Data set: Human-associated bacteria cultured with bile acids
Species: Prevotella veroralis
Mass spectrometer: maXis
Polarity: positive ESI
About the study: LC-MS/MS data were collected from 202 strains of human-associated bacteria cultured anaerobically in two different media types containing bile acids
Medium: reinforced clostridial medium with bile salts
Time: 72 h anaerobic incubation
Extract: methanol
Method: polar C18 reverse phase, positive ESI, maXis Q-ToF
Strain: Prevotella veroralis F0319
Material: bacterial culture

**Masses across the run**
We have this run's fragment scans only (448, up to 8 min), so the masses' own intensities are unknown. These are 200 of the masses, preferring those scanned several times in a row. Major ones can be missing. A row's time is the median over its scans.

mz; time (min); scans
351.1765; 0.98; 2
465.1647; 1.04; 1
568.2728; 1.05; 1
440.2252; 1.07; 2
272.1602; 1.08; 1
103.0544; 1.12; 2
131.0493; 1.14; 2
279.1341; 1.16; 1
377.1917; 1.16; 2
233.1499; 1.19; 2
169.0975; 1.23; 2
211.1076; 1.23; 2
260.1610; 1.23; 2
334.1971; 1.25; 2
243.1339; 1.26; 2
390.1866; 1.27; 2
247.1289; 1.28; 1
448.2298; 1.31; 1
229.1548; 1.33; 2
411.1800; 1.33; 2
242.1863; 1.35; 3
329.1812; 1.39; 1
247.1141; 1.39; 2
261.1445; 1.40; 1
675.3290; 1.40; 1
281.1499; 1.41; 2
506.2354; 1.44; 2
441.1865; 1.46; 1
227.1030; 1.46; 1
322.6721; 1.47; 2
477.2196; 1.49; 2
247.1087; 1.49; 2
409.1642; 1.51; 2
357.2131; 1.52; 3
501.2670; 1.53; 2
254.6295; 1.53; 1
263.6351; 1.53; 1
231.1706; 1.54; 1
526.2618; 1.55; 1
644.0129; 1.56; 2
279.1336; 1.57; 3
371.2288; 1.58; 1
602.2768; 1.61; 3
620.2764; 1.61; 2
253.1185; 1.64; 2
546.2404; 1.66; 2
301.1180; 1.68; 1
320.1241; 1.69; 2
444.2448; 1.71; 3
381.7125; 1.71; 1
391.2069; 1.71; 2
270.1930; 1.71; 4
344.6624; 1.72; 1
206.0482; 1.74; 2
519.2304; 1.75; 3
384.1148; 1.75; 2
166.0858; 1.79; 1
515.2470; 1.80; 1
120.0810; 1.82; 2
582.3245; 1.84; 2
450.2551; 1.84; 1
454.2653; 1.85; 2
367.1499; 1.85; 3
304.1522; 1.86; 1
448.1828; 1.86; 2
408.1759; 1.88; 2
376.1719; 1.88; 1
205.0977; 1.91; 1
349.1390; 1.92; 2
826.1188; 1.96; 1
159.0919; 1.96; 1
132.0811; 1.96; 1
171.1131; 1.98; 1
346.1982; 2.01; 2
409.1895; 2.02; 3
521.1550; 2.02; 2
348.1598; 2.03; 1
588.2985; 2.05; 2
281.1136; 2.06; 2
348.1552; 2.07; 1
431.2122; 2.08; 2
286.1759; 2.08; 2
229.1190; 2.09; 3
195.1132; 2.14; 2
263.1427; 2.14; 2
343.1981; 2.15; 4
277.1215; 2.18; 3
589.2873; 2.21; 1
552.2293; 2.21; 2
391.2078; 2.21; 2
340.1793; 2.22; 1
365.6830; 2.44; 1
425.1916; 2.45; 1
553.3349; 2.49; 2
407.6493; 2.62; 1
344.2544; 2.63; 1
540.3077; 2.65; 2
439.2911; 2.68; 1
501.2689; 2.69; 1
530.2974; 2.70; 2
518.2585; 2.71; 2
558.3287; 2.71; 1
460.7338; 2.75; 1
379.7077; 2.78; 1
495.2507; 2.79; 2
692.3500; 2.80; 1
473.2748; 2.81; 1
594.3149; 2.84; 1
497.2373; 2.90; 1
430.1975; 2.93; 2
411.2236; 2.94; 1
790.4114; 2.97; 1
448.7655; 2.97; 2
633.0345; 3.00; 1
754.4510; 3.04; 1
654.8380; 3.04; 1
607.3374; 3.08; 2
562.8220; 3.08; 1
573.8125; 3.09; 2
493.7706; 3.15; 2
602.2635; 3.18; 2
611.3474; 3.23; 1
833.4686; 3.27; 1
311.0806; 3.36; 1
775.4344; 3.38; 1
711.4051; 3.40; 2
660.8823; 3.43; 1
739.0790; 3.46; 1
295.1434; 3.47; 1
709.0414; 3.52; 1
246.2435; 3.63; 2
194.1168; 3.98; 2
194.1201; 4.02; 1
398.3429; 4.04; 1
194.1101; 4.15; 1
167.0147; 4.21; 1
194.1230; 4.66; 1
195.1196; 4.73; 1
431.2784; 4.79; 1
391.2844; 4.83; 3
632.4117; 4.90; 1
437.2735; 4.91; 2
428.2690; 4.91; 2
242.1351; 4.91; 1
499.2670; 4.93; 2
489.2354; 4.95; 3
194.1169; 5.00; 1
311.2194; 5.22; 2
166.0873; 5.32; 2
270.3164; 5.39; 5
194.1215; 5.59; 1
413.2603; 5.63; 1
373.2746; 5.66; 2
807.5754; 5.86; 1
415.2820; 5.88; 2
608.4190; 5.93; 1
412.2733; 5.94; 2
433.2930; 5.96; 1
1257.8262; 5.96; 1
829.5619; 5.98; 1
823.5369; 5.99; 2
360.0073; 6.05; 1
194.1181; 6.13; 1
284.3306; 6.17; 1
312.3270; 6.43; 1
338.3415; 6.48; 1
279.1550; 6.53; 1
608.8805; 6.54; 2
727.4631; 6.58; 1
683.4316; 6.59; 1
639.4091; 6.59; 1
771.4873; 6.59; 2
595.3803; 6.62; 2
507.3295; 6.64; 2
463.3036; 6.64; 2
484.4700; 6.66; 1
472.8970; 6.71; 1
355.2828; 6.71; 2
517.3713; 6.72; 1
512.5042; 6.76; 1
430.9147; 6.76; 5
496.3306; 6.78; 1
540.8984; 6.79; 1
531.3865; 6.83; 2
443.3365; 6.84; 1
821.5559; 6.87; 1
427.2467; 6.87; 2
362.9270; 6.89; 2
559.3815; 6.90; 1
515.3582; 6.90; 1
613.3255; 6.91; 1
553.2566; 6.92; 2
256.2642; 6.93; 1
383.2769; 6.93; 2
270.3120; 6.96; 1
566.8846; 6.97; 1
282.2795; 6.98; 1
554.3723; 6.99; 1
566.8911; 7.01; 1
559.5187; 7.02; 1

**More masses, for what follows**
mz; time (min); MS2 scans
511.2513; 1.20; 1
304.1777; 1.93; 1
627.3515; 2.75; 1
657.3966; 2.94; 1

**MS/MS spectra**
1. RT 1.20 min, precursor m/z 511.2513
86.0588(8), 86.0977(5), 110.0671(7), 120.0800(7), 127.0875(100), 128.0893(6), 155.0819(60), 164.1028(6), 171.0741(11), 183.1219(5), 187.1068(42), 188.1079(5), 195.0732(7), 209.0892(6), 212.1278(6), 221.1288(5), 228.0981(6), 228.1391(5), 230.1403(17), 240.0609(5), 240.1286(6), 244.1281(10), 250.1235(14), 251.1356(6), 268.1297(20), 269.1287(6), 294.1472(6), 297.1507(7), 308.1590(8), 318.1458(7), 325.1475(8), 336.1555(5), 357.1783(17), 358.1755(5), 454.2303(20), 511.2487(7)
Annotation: Tentatively CC(NC(=O)C1CCCN1C(=O)CNC(=O)C1CC(O)CN1C(=O)C1CCCN1C(=O)CN)C(=O)O or a related isomer (C22H34N6O8, [M+H]+). Estimated probability 0.51. Class: Polypeptides.
Peaks: 120.0800 C8H10N+ | 127.0875 C6H11N2O+ | 155.0819 C7H11N2O2+ | 164.1028 C5H14N3O3+ | 171.0741 C5H9N5O2+• | 187.1068 C8H15N2O3+ | 195.0732 C4H11N4O5+ | 212.1278 C11H18NO3+ | 221.1288 C12H17N2O2+ | 228.0981 C9H14N3O4+ | 228.1391 C15H18NO+ | 230.1403 C12H16N5+ | 240.0609 C9H10N3O5+ | 244.1281 C10H18N3O4+ | 250.1235 C17H16NO+ | 251.1356 C8H19N4O5+ | 268.1297 C12H18N3O4+ | 269.1287 C16H17N2O2+ | 294.1472 C19H20NO2+ | 297.1507 C8H21N6O6+ | 318.1458 C16H20N3O4+ loss of C6H15N3O4 | 325.1475 C9H21N6O7+ loss of C13H14O | 336.1555 C16H22N3O5+ loss of C6H13N3O3 | 358.1755 C19H24N3O4+ loss of C3H11N3O4 | 454.2303 C20H32N5O7+ loss of C2H3NO | 511.2487 C22H35N6O8+ (precursor)
Possible structures for C22H34N6O8 [M+H]+ (probability): CC(NC(=O)C1CCCN1C(=O)CNC(=O)C1CC(O)CN1C(=O)C1CCCN1C(=O)CN)C(=O)O, p=0.35 | something else, p=0.65

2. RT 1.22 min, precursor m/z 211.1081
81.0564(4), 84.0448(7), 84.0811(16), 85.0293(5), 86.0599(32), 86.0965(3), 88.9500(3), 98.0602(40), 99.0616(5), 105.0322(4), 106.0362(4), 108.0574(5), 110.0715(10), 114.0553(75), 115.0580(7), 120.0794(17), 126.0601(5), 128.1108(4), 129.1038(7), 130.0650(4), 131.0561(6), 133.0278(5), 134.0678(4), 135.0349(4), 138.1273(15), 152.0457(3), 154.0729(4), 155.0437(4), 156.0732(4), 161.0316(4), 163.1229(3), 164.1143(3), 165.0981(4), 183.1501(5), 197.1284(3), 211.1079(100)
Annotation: Tentatively Cyclic-Pro-hyp, O=C1C2CC(O)CN2C(=O)C2CCCN12 or a related isomer (C10H14N2O3, [M+H]+). Estimated probability 0.60. Class: Carboxylic acids and derivatives.
Peaks: 84.0448 C4H6NO+ loss of C6H9NO2 | 84.0811 C5H10N+ loss of C5H5NO3 | 85.0293 C4H5O2+ loss of C6H10N2O | 86.0599 C4H8NO+ loss of C6H7NO2 | 86.0965 C5H12N+ loss of C5H3NO3 | 98.0602 C5H8NO+ loss of C5H7NO2 | 114.0553 C5H8NO2+ loss of C5H7NO | 130.0650 C9H8N+ | 133.0278 C8H5O2+ | 211.1079 C10H15N2O3+ (precursor)

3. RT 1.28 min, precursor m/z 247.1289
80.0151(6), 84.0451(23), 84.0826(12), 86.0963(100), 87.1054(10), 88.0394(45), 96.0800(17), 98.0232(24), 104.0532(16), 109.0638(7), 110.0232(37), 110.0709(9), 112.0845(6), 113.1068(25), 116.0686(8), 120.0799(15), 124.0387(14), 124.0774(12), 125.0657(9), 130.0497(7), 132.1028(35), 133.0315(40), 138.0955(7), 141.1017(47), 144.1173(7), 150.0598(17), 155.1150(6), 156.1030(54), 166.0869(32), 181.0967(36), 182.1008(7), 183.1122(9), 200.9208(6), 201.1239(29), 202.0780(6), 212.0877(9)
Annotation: Tentatively aspartylleucine, CC(C)CC(NC(=O)C(N)CC(=O)O)C(=O)O or a related isomer (C10H18N2O5, [M+H]+). Estimated probability 0.57.
Peaks: 84.0451 C4H6NO+ loss of C6H13NO4 | 86.0963 C5H12N+ loss of C5H7NO5 | 88.0394 C3H6NO2+ loss of C7H13NO3 | 96.0800 C6H10N+ loss of C4H9NO5 | 98.0232 C4H4NO2+ loss of C6H15NO3 | 110.0232 C5H4NO2+ | 113.1068 C6H13N2+ loss of C4H6O5 | 120.0799 C8H10N+ | 124.0387 C6H6NO2+ | 130.0497 C5H8NO3+ loss of C5H11NO2 | 132.1028 C6H14NO2+ loss of C4H5NO3 | 141.1017 C7H13N2O+ loss of C3H6O4 | 166.0869 C9H12NO2+ | 181.0967 C9H13N2O2+ | 183.1122 C9H15N2O2+ loss of CH2O2 + H2O | 201.1239 C9H17N2O3+ loss of CH2O2

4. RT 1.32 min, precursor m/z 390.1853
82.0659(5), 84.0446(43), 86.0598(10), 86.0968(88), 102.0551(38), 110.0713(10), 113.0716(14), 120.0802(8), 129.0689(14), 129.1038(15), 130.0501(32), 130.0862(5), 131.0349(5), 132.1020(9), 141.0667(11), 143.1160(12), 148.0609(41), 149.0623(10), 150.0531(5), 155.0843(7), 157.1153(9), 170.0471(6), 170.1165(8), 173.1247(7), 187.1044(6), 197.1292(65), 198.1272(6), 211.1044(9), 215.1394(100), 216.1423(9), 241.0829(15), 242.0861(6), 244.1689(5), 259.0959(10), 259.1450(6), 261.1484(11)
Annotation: Tentatively Glu-Leu-Glu, CC(C)CC(NC(=O)C(N)CCC(=O)O)C(=O)NC(CCC(=O)O)C(=O)O or a related isomer (C16H27N3O8, [M+H]+). Estimated probability 0.59. Class: Polypeptides.
Peaks: 82.0659 C5H8N+ | 84.0446 C4H6NO+ | 86.0598 C4H8NO+ | 86.0968 C5H12N+ | 102.0551 C4H8NO2+ | 110.0713 C5H8N3+ | 113.0716 C5H9N2O+ | 120.0802 C8H10N+ | 129.0689 C10H9+ | 130.0501 C5H8NO3+ | 130.0862 C6H12NO2+ | 132.1020 C6H14NO2+ | 141.0667 C6H9N2O2+ | 148.0609 C5H10NO4+ | 170.1165 C9H16NO2+ | 197.1292 C10H17N2O2+ loss of C6H11NO6 | 198.1272 C14H16N+ | 215.1394 C10H19N2O3+ loss of C6H9NO5 | 241.0829 C10H13N2O5+ loss of C6H15NO3 | 259.0959 C15H15O4+ | 259.1450 C15H19N2O2+ | 261.1484 C14H19N3O2+•

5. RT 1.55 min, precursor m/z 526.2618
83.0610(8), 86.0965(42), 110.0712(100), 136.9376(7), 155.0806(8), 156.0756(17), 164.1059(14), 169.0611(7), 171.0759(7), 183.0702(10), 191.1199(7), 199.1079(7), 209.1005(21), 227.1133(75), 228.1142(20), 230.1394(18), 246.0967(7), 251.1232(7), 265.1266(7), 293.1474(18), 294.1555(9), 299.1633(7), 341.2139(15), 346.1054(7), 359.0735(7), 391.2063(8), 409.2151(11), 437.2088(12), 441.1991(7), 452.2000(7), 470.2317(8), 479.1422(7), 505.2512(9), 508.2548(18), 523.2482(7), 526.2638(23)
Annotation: Tentatively CC(C)CC(NC(=O)CNC(=O)C(N)CCC(=O)O)C(=O)NC(Cc1cnc[nH]1)C(=O)NC(C)C(=O)O or a related isomer (C22H35N7O8, [M+H]+). Estimated probability 0.50. Class: Polypeptides.
Peaks: 83.0610 C4H7N2+ | 86.0965 C5H12N+ | 110.0712 C5H8N3+ | 155.0806 C7H11N2O2+ | 164.1059 C8H12N4+• | 169.0611 C7H9N2O3+ | 171.0759 C7H11N2O3+ | 199.1079 C9H15N2O3+ | 246.0967 C10H16NO6+ | 251.1232 C9H19N2O6+ | 341.2139 C11H29N6O6+ loss of C11H7NO2 | 391.2063 C17H31N2O8+ loss of C5H5N5 | 441.1991 C19H29N4O8+ loss of C3H7N3 | 526.2638 C22H36N7O8+ (precursor)
Possible structures for C22H35N7O8 [M+H]+ (probability): CC(C)CC(NC(=O)CNC(=O)C(N)CCC(=O)O)C(=O)NC(Cc1cnc[nH]1)C(=O)NC(C)C(=O)O, p=0.12 | something else, p=0.88

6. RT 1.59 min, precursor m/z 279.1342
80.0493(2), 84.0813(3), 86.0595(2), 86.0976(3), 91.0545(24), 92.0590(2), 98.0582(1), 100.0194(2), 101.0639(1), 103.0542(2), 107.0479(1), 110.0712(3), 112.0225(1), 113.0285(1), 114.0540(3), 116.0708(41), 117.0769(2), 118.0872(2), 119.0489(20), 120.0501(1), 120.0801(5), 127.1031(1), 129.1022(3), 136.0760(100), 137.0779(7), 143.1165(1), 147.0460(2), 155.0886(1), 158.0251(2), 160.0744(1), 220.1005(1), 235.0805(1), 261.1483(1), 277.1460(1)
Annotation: C14H18N2O4, [M+H]+: tyrosyl-proline or an isomer (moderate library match). C1(C(=O)O)CCCN1C(=O)C(N)Cc1ccc(O)cc1. Class: Carboxylic acids and derivatives.
Peaks: 84.0813 C5H10N+ loss of C9H9NO4 | 91.0545 C7H7+ loss of C7H12N2O4 | 114.0540 C5H8NO2+ loss of C9H11NO2 | 116.0708 C5H10NO2+ loss of C9H9NO2 | 119.0489 C8H7O+ loss of C6H12N2O3 | 120.0801 C8H10N+ loss of C6H9NO4 | 136.0760 C8H10NO+ loss of C6H9NO3

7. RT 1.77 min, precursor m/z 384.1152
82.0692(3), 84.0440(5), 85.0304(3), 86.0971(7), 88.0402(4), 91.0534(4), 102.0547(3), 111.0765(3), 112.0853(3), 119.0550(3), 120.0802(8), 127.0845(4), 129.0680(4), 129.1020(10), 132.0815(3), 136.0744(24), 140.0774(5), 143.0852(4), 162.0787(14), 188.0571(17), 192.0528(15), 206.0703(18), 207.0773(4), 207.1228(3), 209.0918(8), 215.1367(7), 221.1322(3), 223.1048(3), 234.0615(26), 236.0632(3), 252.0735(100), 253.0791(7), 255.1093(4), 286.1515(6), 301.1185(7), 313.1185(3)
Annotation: S-N6-succinyladenosine, O=C(O)CC(Nc1ncnc2c1ncn2C1OC(CO)C(O)C1O)C(=O)O; C14H17N5O8, [M+H]+. No standard was run. Estimated probability 0.94.
Peaks: 84.0440 C4H6NO+ | 86.0971 C5H12N+ | 88.0402 C3H6NO2+ | 120.0802 C8H10N+ | 129.1020 C6H13N2O+ | 136.0744 C6H8N4+• | 162.0787 C9H10N2O+• | 188.0571 C8H6N5O+ loss of C6H12O7 | 192.0528 C9H8N2O3+• | 206.0703 C13H8N3+ | 209.0918 C10H13N2O3+ loss of C4H5N3O5 | 252.0735 C9H10N5O4+ loss of C5H8O4 | 255.1093 C10H15N4O4+ loss of C4H3NO4
Possible structures for C14H17N5O8 [M+H]+ (probability): S-N6-succinyladenosine, O=C(O)CC(Nc1ncnc2c1ncn2C1OC(CO)C(O)C1O)C(=O)O, p=0.94 | something else, p=0.06

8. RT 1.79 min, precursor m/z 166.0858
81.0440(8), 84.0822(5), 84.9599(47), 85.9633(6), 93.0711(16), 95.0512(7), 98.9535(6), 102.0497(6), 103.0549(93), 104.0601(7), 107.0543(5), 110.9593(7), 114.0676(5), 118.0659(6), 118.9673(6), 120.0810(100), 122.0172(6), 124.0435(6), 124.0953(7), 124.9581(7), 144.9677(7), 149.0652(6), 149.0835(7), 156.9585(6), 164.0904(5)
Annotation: Likely Phenylalanine, NC(Cc1ccccc1)C(=O)O (C9H11NO2, [M+H]+). Estimated probability 0.81. Class: Carboxylic acids and derivatives. A better scan would help confirm this.
Peaks: 103.0549 C8H7+ loss of CH5NO2 | 118.0659 C8H8N+ loss of CH4O2 | 120.0810 C8H10N+ phenylalanine immonium
Possible structures for C9H11NO2 [M+H]+ (probability): Phenylalanine, NC(Cc1ccccc1)C(=O)O, p=0.81 | something else, p=0.19

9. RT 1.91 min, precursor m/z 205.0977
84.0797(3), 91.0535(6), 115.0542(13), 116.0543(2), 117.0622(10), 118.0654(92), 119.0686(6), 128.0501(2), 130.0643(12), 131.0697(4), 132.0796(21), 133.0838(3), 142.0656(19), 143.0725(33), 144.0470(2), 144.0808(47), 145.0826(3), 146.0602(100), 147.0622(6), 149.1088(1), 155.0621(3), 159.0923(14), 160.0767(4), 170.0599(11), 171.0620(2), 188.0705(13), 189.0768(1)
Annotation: Tryptophan, C11H12N2O2, [M+H]+, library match (level 2). SMILES NC(Cc1c[nH]c2ccccc12)C(=O)O. Compound class: Indoles and derivatives.
Peaks: 91.0535 C7H7+ loss of C4H6N2O2 | 115.0542 C9H7+ loss of C2H6N2O2 | 118.0654 C8H8N+ loss of C3H5NO2 | 130.0643 C9H8N+ indolylmethyl (quinolinium) | 142.0656 C10H8N+ loss of CH5NO2 | 143.0725 C10H9N+• | 144.0808 C10H10N+ loss of CH3NO2 | 146.0602 C9H8NO+ loss of C2H5NO | 159.0923 C10H11N2+ tryptophan immonium | 170.0599 C11H8NO+ loss of H2O + NH3 | 188.0705 C11H10NO2+ loss of NH3

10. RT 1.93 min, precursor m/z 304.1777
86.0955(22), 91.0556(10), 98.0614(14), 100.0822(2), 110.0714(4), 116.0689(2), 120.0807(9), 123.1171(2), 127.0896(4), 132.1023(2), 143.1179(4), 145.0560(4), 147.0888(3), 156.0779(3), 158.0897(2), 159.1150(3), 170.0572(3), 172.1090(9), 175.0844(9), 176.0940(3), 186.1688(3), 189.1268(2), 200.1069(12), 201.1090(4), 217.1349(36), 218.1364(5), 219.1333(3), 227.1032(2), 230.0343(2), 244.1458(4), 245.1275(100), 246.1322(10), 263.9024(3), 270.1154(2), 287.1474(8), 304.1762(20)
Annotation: Likely N=C(N)NCCCC1NC(=O)C(Cc2ccccc2)NC1=O or a close isomer (C15H21N5O2, [M+H]+). Estimated probability 0.73. Class: Carboxylic acids and derivatives.
Peaks: 86.0955 C5H12N+ | 120.0807 C8H10N+ loss of C7H12N4O2 | 143.1179 C7H15N2O+ loss of C8H7N3O | 172.1090 C7H14N3O2+ loss of C8H8N2 | 200.1069 C13H14NO+ loss of C2H8N4O | 244.1458 C14H18N3O+ loss of CH4N2O | 245.1275 C14H17N2O2+ loss of CH5N3 | 304.1762 C15H22N5O2+ (precursor)

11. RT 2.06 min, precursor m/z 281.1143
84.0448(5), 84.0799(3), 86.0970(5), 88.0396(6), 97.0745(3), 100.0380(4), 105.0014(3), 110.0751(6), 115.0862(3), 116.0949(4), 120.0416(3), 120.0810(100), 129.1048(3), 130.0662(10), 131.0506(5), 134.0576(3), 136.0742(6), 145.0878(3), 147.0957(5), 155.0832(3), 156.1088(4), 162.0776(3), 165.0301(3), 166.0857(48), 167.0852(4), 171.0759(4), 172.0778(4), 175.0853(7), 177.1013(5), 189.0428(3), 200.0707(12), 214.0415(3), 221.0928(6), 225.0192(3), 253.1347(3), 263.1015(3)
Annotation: Tentatively Asp-Phe, NC(CC(=O)O)C(=O)NC(Cc1ccccc1)C(=O)O or a related isomer (C13H16N2O5, [M+H]+). Estimated probability 0.56.
Peaks: 84.0448 C4H6NO+ loss of C9H11NO4 | 86.0970 C5H12N+ loss of C8H5NO5 | 88.0396 C3H6NO2+ loss of C10H11NO3 | 120.0810 C8H10N+ loss of C5H7NO5 | 166.0857 C9H12NO2+ loss of C4H5NO3 | 177.1013 C10H13N2O+ loss of C3H4O4 | 200.0707 C12H10NO2+ | 221.0928 C11H13N2O3+ loss of C2H4O2

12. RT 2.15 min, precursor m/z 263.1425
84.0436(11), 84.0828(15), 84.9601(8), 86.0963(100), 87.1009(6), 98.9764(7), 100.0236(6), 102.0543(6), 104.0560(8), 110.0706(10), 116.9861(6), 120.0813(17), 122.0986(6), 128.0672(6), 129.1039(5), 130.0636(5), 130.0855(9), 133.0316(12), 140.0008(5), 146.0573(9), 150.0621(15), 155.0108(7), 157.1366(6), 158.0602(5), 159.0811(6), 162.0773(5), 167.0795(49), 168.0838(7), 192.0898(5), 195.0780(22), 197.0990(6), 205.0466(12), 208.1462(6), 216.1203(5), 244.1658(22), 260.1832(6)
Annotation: Tentatively H-Ile-Met-OH, CCC(C)C(N)C(=O)NC(CCSC)C(=O)O or a related isomer (C11H22N2O3S, [M+H]+).

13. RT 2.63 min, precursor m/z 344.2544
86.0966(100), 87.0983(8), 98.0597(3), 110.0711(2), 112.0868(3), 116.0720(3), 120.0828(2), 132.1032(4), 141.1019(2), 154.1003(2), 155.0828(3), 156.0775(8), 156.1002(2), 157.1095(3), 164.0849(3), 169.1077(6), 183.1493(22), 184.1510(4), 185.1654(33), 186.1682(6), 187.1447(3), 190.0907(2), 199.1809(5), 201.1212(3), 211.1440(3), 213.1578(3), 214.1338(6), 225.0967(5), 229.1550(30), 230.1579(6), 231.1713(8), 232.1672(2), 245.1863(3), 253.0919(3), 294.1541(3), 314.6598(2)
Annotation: Tentatively Leu-Val-Ile, CCC(C)C(NC(=O)C(NC(=O)C(N)CC(C)C)C(C)C)C(=O)O or a related isomer (C17H33N3O4, [M+H]+). Estimated probability 0.51.
Peaks: 86.0966 C5H12N+ | 156.0775 C6H10N3O2+ loss of C11H24O2 | 183.1493 C10H19N2O+ loss of C7H15NO3 | 185.1654 C10H21N2O+ loss of C7H13NO3 | 199.1809 C11H23N2O+ loss of C6H11NO3 | 229.1550 C11H21N2O3+ loss of C6H13NO | 231.1713 C11H23N2O3+ loss of C6H11NO

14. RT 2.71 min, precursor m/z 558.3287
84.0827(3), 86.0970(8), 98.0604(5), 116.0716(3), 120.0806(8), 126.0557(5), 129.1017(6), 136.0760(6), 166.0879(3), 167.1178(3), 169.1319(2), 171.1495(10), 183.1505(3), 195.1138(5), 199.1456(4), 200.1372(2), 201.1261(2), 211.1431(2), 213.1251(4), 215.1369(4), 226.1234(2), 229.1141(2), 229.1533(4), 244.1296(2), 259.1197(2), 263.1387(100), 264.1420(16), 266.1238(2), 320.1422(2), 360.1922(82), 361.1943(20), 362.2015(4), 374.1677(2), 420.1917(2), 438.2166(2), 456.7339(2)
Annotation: Likely CC(C)C(N)C(=O)NC(C(=O)N1CCCC1C(=O)N1CCCC1C(=O)NC(Cc1ccccc1)C(=O)O)C(C)C or a close isomer (C29H43N5O6, [M+H]+). Estimated probability 0.76. Class: Polypeptides.
Peaks: 86.0970 C5H12N+ | 98.0604 C5H8NO+ | 120.0806 C8H10N+ | 126.0557 C6H8NO2+ | 129.1017 C6H13N2O+ | 136.0760 C8H10NO+ | 171.1495 C9H19N2O+ | 195.1138 C10H15N2O2+ | 263.1387 C14H19N2O3+ | 360.1922 C19H26N3O4+ loss of C10H18N2O2

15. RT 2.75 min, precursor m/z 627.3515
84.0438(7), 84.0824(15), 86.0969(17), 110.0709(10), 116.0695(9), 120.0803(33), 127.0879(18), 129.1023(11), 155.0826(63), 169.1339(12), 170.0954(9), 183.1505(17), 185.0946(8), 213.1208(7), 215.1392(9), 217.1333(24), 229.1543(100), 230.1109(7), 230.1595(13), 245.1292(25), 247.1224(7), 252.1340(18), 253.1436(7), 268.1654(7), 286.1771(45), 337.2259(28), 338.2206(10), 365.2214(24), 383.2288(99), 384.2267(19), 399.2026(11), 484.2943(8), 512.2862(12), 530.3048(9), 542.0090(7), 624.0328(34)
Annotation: Tentatively Isoleucine, L-prolyl-phenylalanyl-prolylglycyl-prolyl-, CCC(C)C(NC(=O)C1CCCN1C(=O)CNC(=O)C1CCCN1C(=O)C(Cc1ccccc1)NC(=O)C1CCCN1)C(=O)O or a related isomer (C32H46N6O7, [M+H]+). Estimated probability 0.69. Class: Polypeptides.
Peaks: 84.0438 C4H6NO+ | 86.0969 C5H12N+ | 110.0709 C5H8N3+ | 120.0803 C8H10N+ | 129.1023 C6H13N2O+ | 169.1339 C9H17N2O+ | 170.0954 C12H12N+ | 215.1392 C10H19N2O3+ | 217.1333 C13H17N2O+ | 229.1543 C11H21N2O3+ | 245.1292 C14H17N2O2+ | 247.1224 C17H15N2+ | 252.1340 C12H18N3O3+ | 268.1654 C13H22N3O3+ | 286.1771 C13H24N3O4+ | 365.2214 C23H29N2O2+ | 383.2288 C18H31N4O5+ | 399.2026 C21H27N4O4+ | 512.2862 C27H38N5O5+ loss of C5H9NO2

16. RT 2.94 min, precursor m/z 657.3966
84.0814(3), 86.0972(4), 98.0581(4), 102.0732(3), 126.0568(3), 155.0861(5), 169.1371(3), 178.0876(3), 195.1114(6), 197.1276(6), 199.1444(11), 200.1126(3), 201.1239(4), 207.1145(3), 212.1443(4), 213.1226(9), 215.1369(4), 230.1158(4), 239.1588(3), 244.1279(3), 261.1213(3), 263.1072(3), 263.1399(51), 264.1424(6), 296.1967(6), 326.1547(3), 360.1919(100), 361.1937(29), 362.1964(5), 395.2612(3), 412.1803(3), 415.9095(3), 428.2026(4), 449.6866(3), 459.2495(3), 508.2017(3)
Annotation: Tentatively CC(C)C(N)C(=O)NC(C(=O)NC(C(=O)N1CCCC1C(=O)N1CCCC1C(=O)NC(Cc1ccccc1)C(=O)O)C(C)C)C(C)C or a related isomer (C34H52N6O7, [M+H]+). Estimated probability 0.69. Class: Polypeptides.
Peaks: 155.0861 C12H11+ | 197.1276 C10H17N2O2+ | 199.1444 C10H19N2O2+ | 201.1239 C9H17N2O3+ | 213.1226 C10H17N2O3+ | 263.1399 C14H19N2O3+ | 296.1967 C15H26N3O3+ | 360.1919 C19H26N3O4+

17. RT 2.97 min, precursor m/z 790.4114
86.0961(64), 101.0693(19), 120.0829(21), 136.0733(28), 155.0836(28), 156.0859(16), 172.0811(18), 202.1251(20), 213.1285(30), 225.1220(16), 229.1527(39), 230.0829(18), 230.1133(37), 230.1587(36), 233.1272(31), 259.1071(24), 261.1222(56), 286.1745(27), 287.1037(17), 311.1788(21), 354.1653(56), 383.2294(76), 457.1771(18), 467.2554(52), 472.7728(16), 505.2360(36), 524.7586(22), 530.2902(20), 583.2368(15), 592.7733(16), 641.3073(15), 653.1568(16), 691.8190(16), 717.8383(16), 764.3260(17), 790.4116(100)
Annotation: Tentatively CCC(C)C(NC(=O)C1CCCN1C(=O)CNC(=O)C1CCCN1C(=O)C(Cc1ccccc1)NC(=O)C1CCCN1C(=O)C(N)Cc1ccc(O)cc1)C(=O)O or a related isomer (C41H55N7O9, [M+H]+). Estimated probability 0.68.
Peaks: 86.0961 C5H12N+ | 213.1285 C15H17O+ | 230.1133 C9H16N3O4+ | 259.1071 C14H15N2O3+ | 311.1788 C24H23+ | 457.1771 C27H25N2O5+ | 583.2368 C29H35N4O9+ | 790.4116 C41H56N7O9+ (precursor)

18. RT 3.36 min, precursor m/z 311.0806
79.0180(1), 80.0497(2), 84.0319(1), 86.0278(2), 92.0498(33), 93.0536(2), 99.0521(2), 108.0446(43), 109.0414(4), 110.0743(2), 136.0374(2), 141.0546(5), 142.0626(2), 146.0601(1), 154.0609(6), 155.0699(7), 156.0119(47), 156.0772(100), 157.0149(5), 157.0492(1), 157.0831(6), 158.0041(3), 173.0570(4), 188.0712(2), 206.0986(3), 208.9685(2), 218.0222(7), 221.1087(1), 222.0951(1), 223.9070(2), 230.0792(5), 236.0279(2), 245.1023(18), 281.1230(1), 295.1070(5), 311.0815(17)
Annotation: Sulfadimethoxine, C12H14N4O4S, [M+H]+, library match (level 2). SMILES COc1cc(NS(=O)(=O)c2ccc(N)cc2)nc(OC)n1 Alternative with the same formula: Sulfadoxine (COc1ncnc(NS(=O)(=O)c2ccc(N)cc2)c1OC).
Peaks: 80.0497 C5H6N+ | 92.0498 C6H6N+ | 108.0446 C6H6NO+ | 141.0546 C7H9O3+ loss of C5H6N4OS | 154.0609 C6H8N3O2+ loss of C6H7NO2S | 155.0699 C8H11O3+ loss of C4H4N4OS | 156.0119 C6H6NO2S+ loss of C6H9N3O2 | 156.0772 C6H10N3O2+ loss of C6H5NO2S | 218.0222 C6H8N3O4S+ loss of C6H7N | 245.1023 C12H13N4O2+ loss of H2O2S | 311.0815 C12H15N4O4S+ (precursor)

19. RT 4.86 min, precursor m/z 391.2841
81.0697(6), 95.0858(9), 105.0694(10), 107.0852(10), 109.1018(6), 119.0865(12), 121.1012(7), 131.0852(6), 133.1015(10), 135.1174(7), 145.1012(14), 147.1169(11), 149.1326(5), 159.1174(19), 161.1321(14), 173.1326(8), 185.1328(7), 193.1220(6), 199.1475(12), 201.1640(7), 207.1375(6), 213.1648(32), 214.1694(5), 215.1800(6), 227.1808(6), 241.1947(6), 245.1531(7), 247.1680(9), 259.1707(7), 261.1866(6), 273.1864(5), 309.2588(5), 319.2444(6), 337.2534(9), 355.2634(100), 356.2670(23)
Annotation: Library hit: cholic acid; C24H40O5; [M+H-H2O]+; CC(CCC(=O)O)C1CCC2C3C(O)CC4CC(O)CCC4(C)C3CC(O)C12C. Belongs to Lipids and lipid-like molecules > Steroids and steroid derivatives.
Peaks: 105.0694 C8H9+ | 107.0852 C8H11+ | 121.1012 C9H13+ | 131.0852 C10H11+ | 133.1015 C10H13+ | 135.1174 C10H15+ | 145.1012 C11H13+ | 147.1169 C11H15+ | 149.1326 C11H17+ | 159.1174 C12H15+ | 161.1321 C12H17+ | 173.1326 C13H17+ | 185.1328 C14H17+ | 193.1220 C12H17O2+ loss of C12H22O2 | 199.1475 C15H19+ loss of C9H20O4 | 201.1640 C15H21+ loss of C9H18O4 | 207.1375 C13H19O2+ loss of C11H20O2 | 213.1648 C16H21+ loss of C8H18O4 | 215.1800 C16H23+ loss of C8H16O4 | 241.1947 C18H25+ loss of C6H14O4 | 245.1531 C16H21O2+ loss of C8H18O2 | 247.1680 C16H23O2+ loss of C8H16O2 | 259.1707 C17H23O2+ loss of C7H16O2 | 273.1864 C18H25O2+ loss of C6H14O2 | 309.2588 C23H33+ | 337.2534 C24H33O+ loss of 3 H2O | 355.2634 C24H35O2+ loss of 2 H2O

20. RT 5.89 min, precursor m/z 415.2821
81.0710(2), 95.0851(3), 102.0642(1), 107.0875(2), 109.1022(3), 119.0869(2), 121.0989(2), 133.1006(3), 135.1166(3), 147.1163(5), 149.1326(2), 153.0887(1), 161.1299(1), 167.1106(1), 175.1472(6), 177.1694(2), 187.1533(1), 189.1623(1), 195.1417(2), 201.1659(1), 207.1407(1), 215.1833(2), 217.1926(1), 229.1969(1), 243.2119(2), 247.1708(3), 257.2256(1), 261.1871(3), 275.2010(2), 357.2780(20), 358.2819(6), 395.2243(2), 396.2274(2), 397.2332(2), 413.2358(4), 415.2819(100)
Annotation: Likely Deoxycholic acid, CC(CCC(=O)O)C1CCC2C3CCC4CC(O)CCC4(C)C3CC(O)C12C or a close isomer (C24H40O4, [M+Na]+). Estimated probability 0.80. Class: Steroids and steroid derivatives. A better scan would help confirm this.
Peaks: 95.0851 C7H11+ | 133.1006 C10H13+ | 135.1166 C10H15+ | 147.1163 C11H15+ | 149.1326 C11H17+ | 153.0887 C7H14NaO2+ | 175.1472 C13H19+ | 243.2119 C18H27+ loss of C6H13NaO4 | 257.2256 C19H29+ loss of C5H11NaO4 | 275.2010 C18H27O2+ loss of C6H13NaO2 | 415.2819 C24H40NaO4+ (precursor)
Possible structures for C24H40O4 [M+Na]+ (probability): Deoxycholic acid, CC(CCC(=O)O)C1CCC2C3CCC4CC(O)CCC4(C)C3CC(O)C12C, p=0.43 | CC(CCC(=O)O)C1CCC2C3CCC4CC(O)CCC4(C)C3C(O)CC12C, p=0.08 | CC(CCC(=O)O)C1CC(O)C2C3CCC4CC(O)CCC4(C)C3CCC12C, p=0.06 | 3beta,4beta-Dihydroxy-5beta-cholan-24-oic acid, CC(CCC(=O)O)C1CCC2C3CCC4C(O)C(O)CCC4(C)C3CCC12C, p=0.05 | CC(CCC(=O)O)C1CCC2C3CCC4(O)CC(O)CCC4(C)C3CCC12C, p=0.05 | something else, p=0.33

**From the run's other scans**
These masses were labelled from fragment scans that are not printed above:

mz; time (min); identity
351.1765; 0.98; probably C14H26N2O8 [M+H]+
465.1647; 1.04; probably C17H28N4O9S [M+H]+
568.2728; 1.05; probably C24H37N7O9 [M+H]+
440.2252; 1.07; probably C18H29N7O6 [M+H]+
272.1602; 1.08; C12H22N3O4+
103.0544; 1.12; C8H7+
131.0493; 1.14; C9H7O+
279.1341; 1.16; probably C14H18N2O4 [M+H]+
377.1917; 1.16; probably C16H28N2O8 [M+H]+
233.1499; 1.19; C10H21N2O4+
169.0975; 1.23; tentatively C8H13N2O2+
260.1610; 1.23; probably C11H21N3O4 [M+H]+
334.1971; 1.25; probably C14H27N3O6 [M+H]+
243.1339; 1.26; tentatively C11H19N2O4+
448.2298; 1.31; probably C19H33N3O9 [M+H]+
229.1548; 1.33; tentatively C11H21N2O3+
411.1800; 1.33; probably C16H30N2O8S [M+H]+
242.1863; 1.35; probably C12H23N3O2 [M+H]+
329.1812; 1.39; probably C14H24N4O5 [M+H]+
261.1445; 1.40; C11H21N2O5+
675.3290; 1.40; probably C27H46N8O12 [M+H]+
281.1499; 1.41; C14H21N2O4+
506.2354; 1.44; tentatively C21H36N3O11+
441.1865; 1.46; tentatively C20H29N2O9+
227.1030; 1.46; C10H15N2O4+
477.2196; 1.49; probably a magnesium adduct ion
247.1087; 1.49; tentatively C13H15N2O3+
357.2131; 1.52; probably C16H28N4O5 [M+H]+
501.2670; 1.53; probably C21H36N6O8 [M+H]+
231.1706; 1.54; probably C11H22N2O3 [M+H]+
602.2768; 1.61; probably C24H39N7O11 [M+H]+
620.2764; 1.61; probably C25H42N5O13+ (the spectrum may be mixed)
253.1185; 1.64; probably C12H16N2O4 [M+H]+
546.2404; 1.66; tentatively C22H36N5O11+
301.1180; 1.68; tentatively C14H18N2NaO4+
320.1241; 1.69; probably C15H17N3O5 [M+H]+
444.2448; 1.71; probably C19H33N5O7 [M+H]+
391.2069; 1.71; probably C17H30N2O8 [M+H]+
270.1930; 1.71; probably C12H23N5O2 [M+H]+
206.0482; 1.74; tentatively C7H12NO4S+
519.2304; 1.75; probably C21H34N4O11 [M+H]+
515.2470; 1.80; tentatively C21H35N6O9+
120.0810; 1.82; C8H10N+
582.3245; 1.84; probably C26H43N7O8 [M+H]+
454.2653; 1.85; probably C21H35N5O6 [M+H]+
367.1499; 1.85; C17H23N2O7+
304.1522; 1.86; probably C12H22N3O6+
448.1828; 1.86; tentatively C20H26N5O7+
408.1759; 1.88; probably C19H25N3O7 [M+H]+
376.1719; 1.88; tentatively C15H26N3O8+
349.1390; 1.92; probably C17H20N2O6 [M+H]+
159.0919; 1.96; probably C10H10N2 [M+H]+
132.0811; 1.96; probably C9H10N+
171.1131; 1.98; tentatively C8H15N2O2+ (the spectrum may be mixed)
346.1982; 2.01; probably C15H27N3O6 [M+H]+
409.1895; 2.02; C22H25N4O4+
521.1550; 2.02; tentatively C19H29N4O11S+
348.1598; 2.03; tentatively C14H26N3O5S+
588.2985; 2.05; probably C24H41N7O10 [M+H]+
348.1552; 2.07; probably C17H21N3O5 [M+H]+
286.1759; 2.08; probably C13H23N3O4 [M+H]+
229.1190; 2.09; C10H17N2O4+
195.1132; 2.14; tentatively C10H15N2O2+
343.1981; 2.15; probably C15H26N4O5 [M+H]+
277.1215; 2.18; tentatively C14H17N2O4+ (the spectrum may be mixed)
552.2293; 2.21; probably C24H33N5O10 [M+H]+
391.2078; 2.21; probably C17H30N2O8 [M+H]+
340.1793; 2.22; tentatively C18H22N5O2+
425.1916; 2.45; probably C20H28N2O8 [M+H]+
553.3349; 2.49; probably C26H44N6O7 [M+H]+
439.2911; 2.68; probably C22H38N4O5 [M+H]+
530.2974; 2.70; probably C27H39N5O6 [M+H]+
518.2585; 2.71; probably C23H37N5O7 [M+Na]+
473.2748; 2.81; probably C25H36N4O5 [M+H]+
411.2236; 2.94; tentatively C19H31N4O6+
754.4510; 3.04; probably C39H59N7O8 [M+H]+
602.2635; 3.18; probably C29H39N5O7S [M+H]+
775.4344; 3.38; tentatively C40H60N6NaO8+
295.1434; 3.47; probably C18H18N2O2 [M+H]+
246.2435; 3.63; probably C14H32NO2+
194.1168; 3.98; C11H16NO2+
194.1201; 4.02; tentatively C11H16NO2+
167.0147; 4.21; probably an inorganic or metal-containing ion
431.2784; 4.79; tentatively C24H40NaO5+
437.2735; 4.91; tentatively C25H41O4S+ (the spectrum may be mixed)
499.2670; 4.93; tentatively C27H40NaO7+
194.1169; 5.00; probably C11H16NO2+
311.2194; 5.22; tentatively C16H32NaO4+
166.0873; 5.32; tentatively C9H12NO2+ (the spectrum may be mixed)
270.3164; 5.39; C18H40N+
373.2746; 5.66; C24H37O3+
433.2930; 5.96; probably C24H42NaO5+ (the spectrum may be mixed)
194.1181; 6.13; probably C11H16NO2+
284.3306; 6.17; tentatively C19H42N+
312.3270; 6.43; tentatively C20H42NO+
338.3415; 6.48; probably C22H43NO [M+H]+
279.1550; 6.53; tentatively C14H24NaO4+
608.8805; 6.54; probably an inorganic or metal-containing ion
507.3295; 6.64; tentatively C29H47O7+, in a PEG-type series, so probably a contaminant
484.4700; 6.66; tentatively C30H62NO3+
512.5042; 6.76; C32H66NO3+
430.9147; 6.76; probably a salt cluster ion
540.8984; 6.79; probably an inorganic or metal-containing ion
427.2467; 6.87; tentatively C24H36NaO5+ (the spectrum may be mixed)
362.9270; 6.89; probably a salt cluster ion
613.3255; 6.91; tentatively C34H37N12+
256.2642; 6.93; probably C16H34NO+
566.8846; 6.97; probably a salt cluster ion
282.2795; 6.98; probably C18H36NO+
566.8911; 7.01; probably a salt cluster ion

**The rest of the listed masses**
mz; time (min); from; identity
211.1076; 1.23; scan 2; tentatively Cyclic-Pro-hyp or an isomer, C10H14N2O3 [M+H]+
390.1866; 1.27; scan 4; tentatively Glu-Leu-Glu or an isomer, C16H27N3O8 [M+H]+
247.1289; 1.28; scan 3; tentatively aspartylleucine or an isomer, C10H18N2O5 [M+H]+
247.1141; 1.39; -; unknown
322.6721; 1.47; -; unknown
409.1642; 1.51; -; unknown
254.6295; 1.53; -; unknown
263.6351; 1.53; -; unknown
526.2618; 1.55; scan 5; tentatively CC(C)CC(NC(=O)CNC(=O)C(N)CCC(=O)O)C(=O)NC(Cc1cnc[nH]1)C(=O)NC(C)C(=O)O or an isomer, C22H35N7O8 [M+H]+
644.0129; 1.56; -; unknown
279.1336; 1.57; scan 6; tentatively tyrosyl-proline or an isomer, C14H18N2O4 [M+H]+
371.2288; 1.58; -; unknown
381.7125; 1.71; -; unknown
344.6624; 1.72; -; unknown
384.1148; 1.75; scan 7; S-N6-succinyladenosine, C14H17N5O8 [M+H]+
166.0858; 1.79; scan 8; likely Phenylalanine, C9H11NO2 [M+H]+
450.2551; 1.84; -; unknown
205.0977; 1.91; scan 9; putatively Tryptophan, C11H12N2O2 [M+H]+
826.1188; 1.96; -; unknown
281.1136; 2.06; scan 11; tentatively Asp-Phe or an isomer, C13H16N2O5 [M+H]+
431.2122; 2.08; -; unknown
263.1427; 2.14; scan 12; tentatively H-Ile-Met-OH or an isomer, C11H22N2O3S [M+H]+
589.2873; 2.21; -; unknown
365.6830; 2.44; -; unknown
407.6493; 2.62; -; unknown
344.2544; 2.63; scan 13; tentatively Leu-Val-Ile or an isomer, C17H33N3O4 [M+H]+
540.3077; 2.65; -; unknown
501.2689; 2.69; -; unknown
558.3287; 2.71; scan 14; likely CC(C)C(N)C(=O)NC(C(=O)N1CCCC1C(=O)N1CCCC1C(=O)NC(Cc1ccccc1)C(=O)O)C(C)C or an isomer, C29H43N5O6 [M+H]+
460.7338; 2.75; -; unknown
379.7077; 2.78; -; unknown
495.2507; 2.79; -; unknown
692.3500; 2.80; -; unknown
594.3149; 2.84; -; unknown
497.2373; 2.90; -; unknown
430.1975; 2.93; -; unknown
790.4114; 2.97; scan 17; tentatively CCC(C)C(NC(=O)C1CCCN1C(=O)CNC(=O)C1CCCN1C(=O)C(Cc1ccccc1)NC(=O)C1CCCN1C(=O)C(N)Cc1ccc(O)cc1)C(=O)O or an isomer, C41H55N7O9 [M+H]+
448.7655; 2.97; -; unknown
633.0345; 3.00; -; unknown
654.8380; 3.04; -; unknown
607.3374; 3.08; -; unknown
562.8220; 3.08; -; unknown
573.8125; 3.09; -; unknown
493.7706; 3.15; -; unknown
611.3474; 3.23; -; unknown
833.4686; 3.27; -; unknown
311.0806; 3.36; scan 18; putatively Sulfadimethoxine or an isomer, C12H14N4O4S [M+H]+, often an added standard
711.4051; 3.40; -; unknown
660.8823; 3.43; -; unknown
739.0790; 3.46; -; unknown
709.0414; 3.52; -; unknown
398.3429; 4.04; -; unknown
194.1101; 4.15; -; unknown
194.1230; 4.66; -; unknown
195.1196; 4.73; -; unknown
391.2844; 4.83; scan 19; putatively cholic acid, C24H40O5 [M+H-H2O]+
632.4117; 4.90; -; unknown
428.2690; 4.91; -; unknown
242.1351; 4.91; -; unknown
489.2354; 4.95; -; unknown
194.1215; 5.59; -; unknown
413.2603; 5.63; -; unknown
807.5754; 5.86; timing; probably [2M+Na]+ of the molecule that gives 415.2820 (likely Deoxycholic acid or an isomer)
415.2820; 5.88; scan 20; likely Deoxycholic acid or an isomer, C24H40O4 [M+Na]+
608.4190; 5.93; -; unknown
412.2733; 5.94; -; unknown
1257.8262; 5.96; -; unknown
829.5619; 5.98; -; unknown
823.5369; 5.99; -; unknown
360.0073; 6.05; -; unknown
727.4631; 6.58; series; probably a PEG-type polymer or detergent, in a series with steps of C2H4O
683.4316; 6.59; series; probably a PEG-type polymer or detergent, in a series with steps of C2H4O
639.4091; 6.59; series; probably a PEG-type polymer or detergent, in a series with steps of C2H4O
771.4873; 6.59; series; probably a PEG-type polymer or detergent, in a series with steps of C2H4O
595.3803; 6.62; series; probably a PEG-type polymer or detergent, in a series with steps of C2H4O
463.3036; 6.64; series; probably a PEG-type polymer or detergent, in a series with steps of C2H4O
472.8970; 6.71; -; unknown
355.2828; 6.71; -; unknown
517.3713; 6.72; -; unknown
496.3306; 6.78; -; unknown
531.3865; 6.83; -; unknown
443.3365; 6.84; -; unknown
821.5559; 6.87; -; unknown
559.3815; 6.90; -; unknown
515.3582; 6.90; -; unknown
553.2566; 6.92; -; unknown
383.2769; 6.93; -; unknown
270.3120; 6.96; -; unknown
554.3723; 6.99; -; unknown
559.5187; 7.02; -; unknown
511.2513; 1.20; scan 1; tentatively CC(NC(=O)C1CCCN1C(=O)CNC(=O)C1CC(O)CN1C(=O)C1CCCN1C(=O)CN)C(=O)O or an isomer, C22H34N6O8 [M+H]+
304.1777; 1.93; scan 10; likely N=C(N)NCCCC1NC(=O)C(Cc2ccccc2)NC1=O or an isomer, C15H21N5O2 [M+H]+
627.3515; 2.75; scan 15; tentatively Isoleucine, L-prolyl-phenylalanyl-prolylglycyl-prolyl- or an isomer, C32H46N6O7 [M+H]+
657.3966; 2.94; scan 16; tentatively CC(C)C(N)C(=O)NC(C(=O)NC(C(=O)N1CCCC1C(=O)N1CCCC1C(=O)NC(Cc1ccccc1)C(=O)O)C(C)C)C(C)C or an isomer, C34H52N6O7 [M+H]+

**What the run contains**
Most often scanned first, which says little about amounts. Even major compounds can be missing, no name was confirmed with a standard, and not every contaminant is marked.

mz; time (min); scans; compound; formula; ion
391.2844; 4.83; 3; putatively cholic acid; C24H40O5; [M+H-H2O]+
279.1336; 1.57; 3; tentatively tyrosyl-proline or an isomer; C14H18N2O4; [M+H]+
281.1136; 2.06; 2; tentatively Asp-Phe or an isomer; C13H16N2O5; [M+H]+
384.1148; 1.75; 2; S-N6-succinyladenosine; C14H17N5O8; [M+H]+
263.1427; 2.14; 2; tentatively H-Ile-Met-OH or an isomer; C11H22N2O3S; [M+H]+
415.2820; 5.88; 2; likely Deoxycholic acid or an isomer; C24H40O4; [M+Na]+
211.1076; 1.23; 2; tentatively Cyclic-Pro-hyp or an isomer; C10H14N2O3; [M+H]+
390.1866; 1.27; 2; tentatively Glu-Leu-Glu or an isomer; C16H27N3O8; [M+H]+
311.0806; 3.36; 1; putatively Sulfadimethoxine or an isomer, often an added standard; C12H14N4O4S; [M+H]+
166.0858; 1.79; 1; likely Phenylalanine; C9H11NO2; [M+H]+
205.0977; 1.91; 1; putatively Tryptophan; C11H12N2O2; [M+H]+
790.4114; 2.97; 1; tentatively CCC(C)C(NC(=O)C1CCCN1C(=O)CNC(=O)C1CCCN1C(=O)C(Cc1ccccc1)NC(=O)C1CCCN1C(=O)C(N)Cc1ccc(O)cc1)C(=O)O or an isomer; C41H55N7O9; [M+H]+
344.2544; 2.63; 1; tentatively Leu-Val-Ile or an isomer; C17H33N3O4; [M+H]+
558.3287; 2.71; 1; likely CC(C)C(N)C(=O)NC(C(=O)N1CCCC1C(=O)N1CCCC1C(=O)NC(Cc1ccccc1)C(=O)O)C(C)C or an isomer; C29H43N5O6; [M+H]+
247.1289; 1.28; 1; tentatively aspartylleucine or an isomer; C10H18N2O5; [M+H]+
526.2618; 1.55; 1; tentatively CC(C)CC(NC(=O)CNC(=O)C(N)CCC(=O)O)C(=O)NC(Cc1cnc[nH]1)C(=O)NC(C)C(=O)O or an isomer; C22H35N7O8; [M+H]+
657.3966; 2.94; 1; tentatively CC(C)C(N)C(=O)NC(C(=O)NC(C(=O)N1CCCC1C(=O)N1CCCC1C(=O)NC(Cc1ccccc1)C(=O)O)C(C)C)C(C)C or an isomer; C34H52N6O7; [M+H]+
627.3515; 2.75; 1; tentatively Isoleucine, L-prolyl-phenylalanyl-prolylglycyl-prolyl- or an isomer; C32H46N6O7; [M+H]+
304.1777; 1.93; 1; likely N=C(N)NCCCC1NC(=O)C(Cc2ccccc2)NC1=O or an isomer; C15H21N5O2; [M+H]+
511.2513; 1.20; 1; tentatively CC(NC(=O)C1CCCN1C(=O)CNC(=O)C1CC(O)CN1C(=O)C1CCCN1C(=O)CN)C(=O)O or an isomer; C22H34N6O8; [M+H]+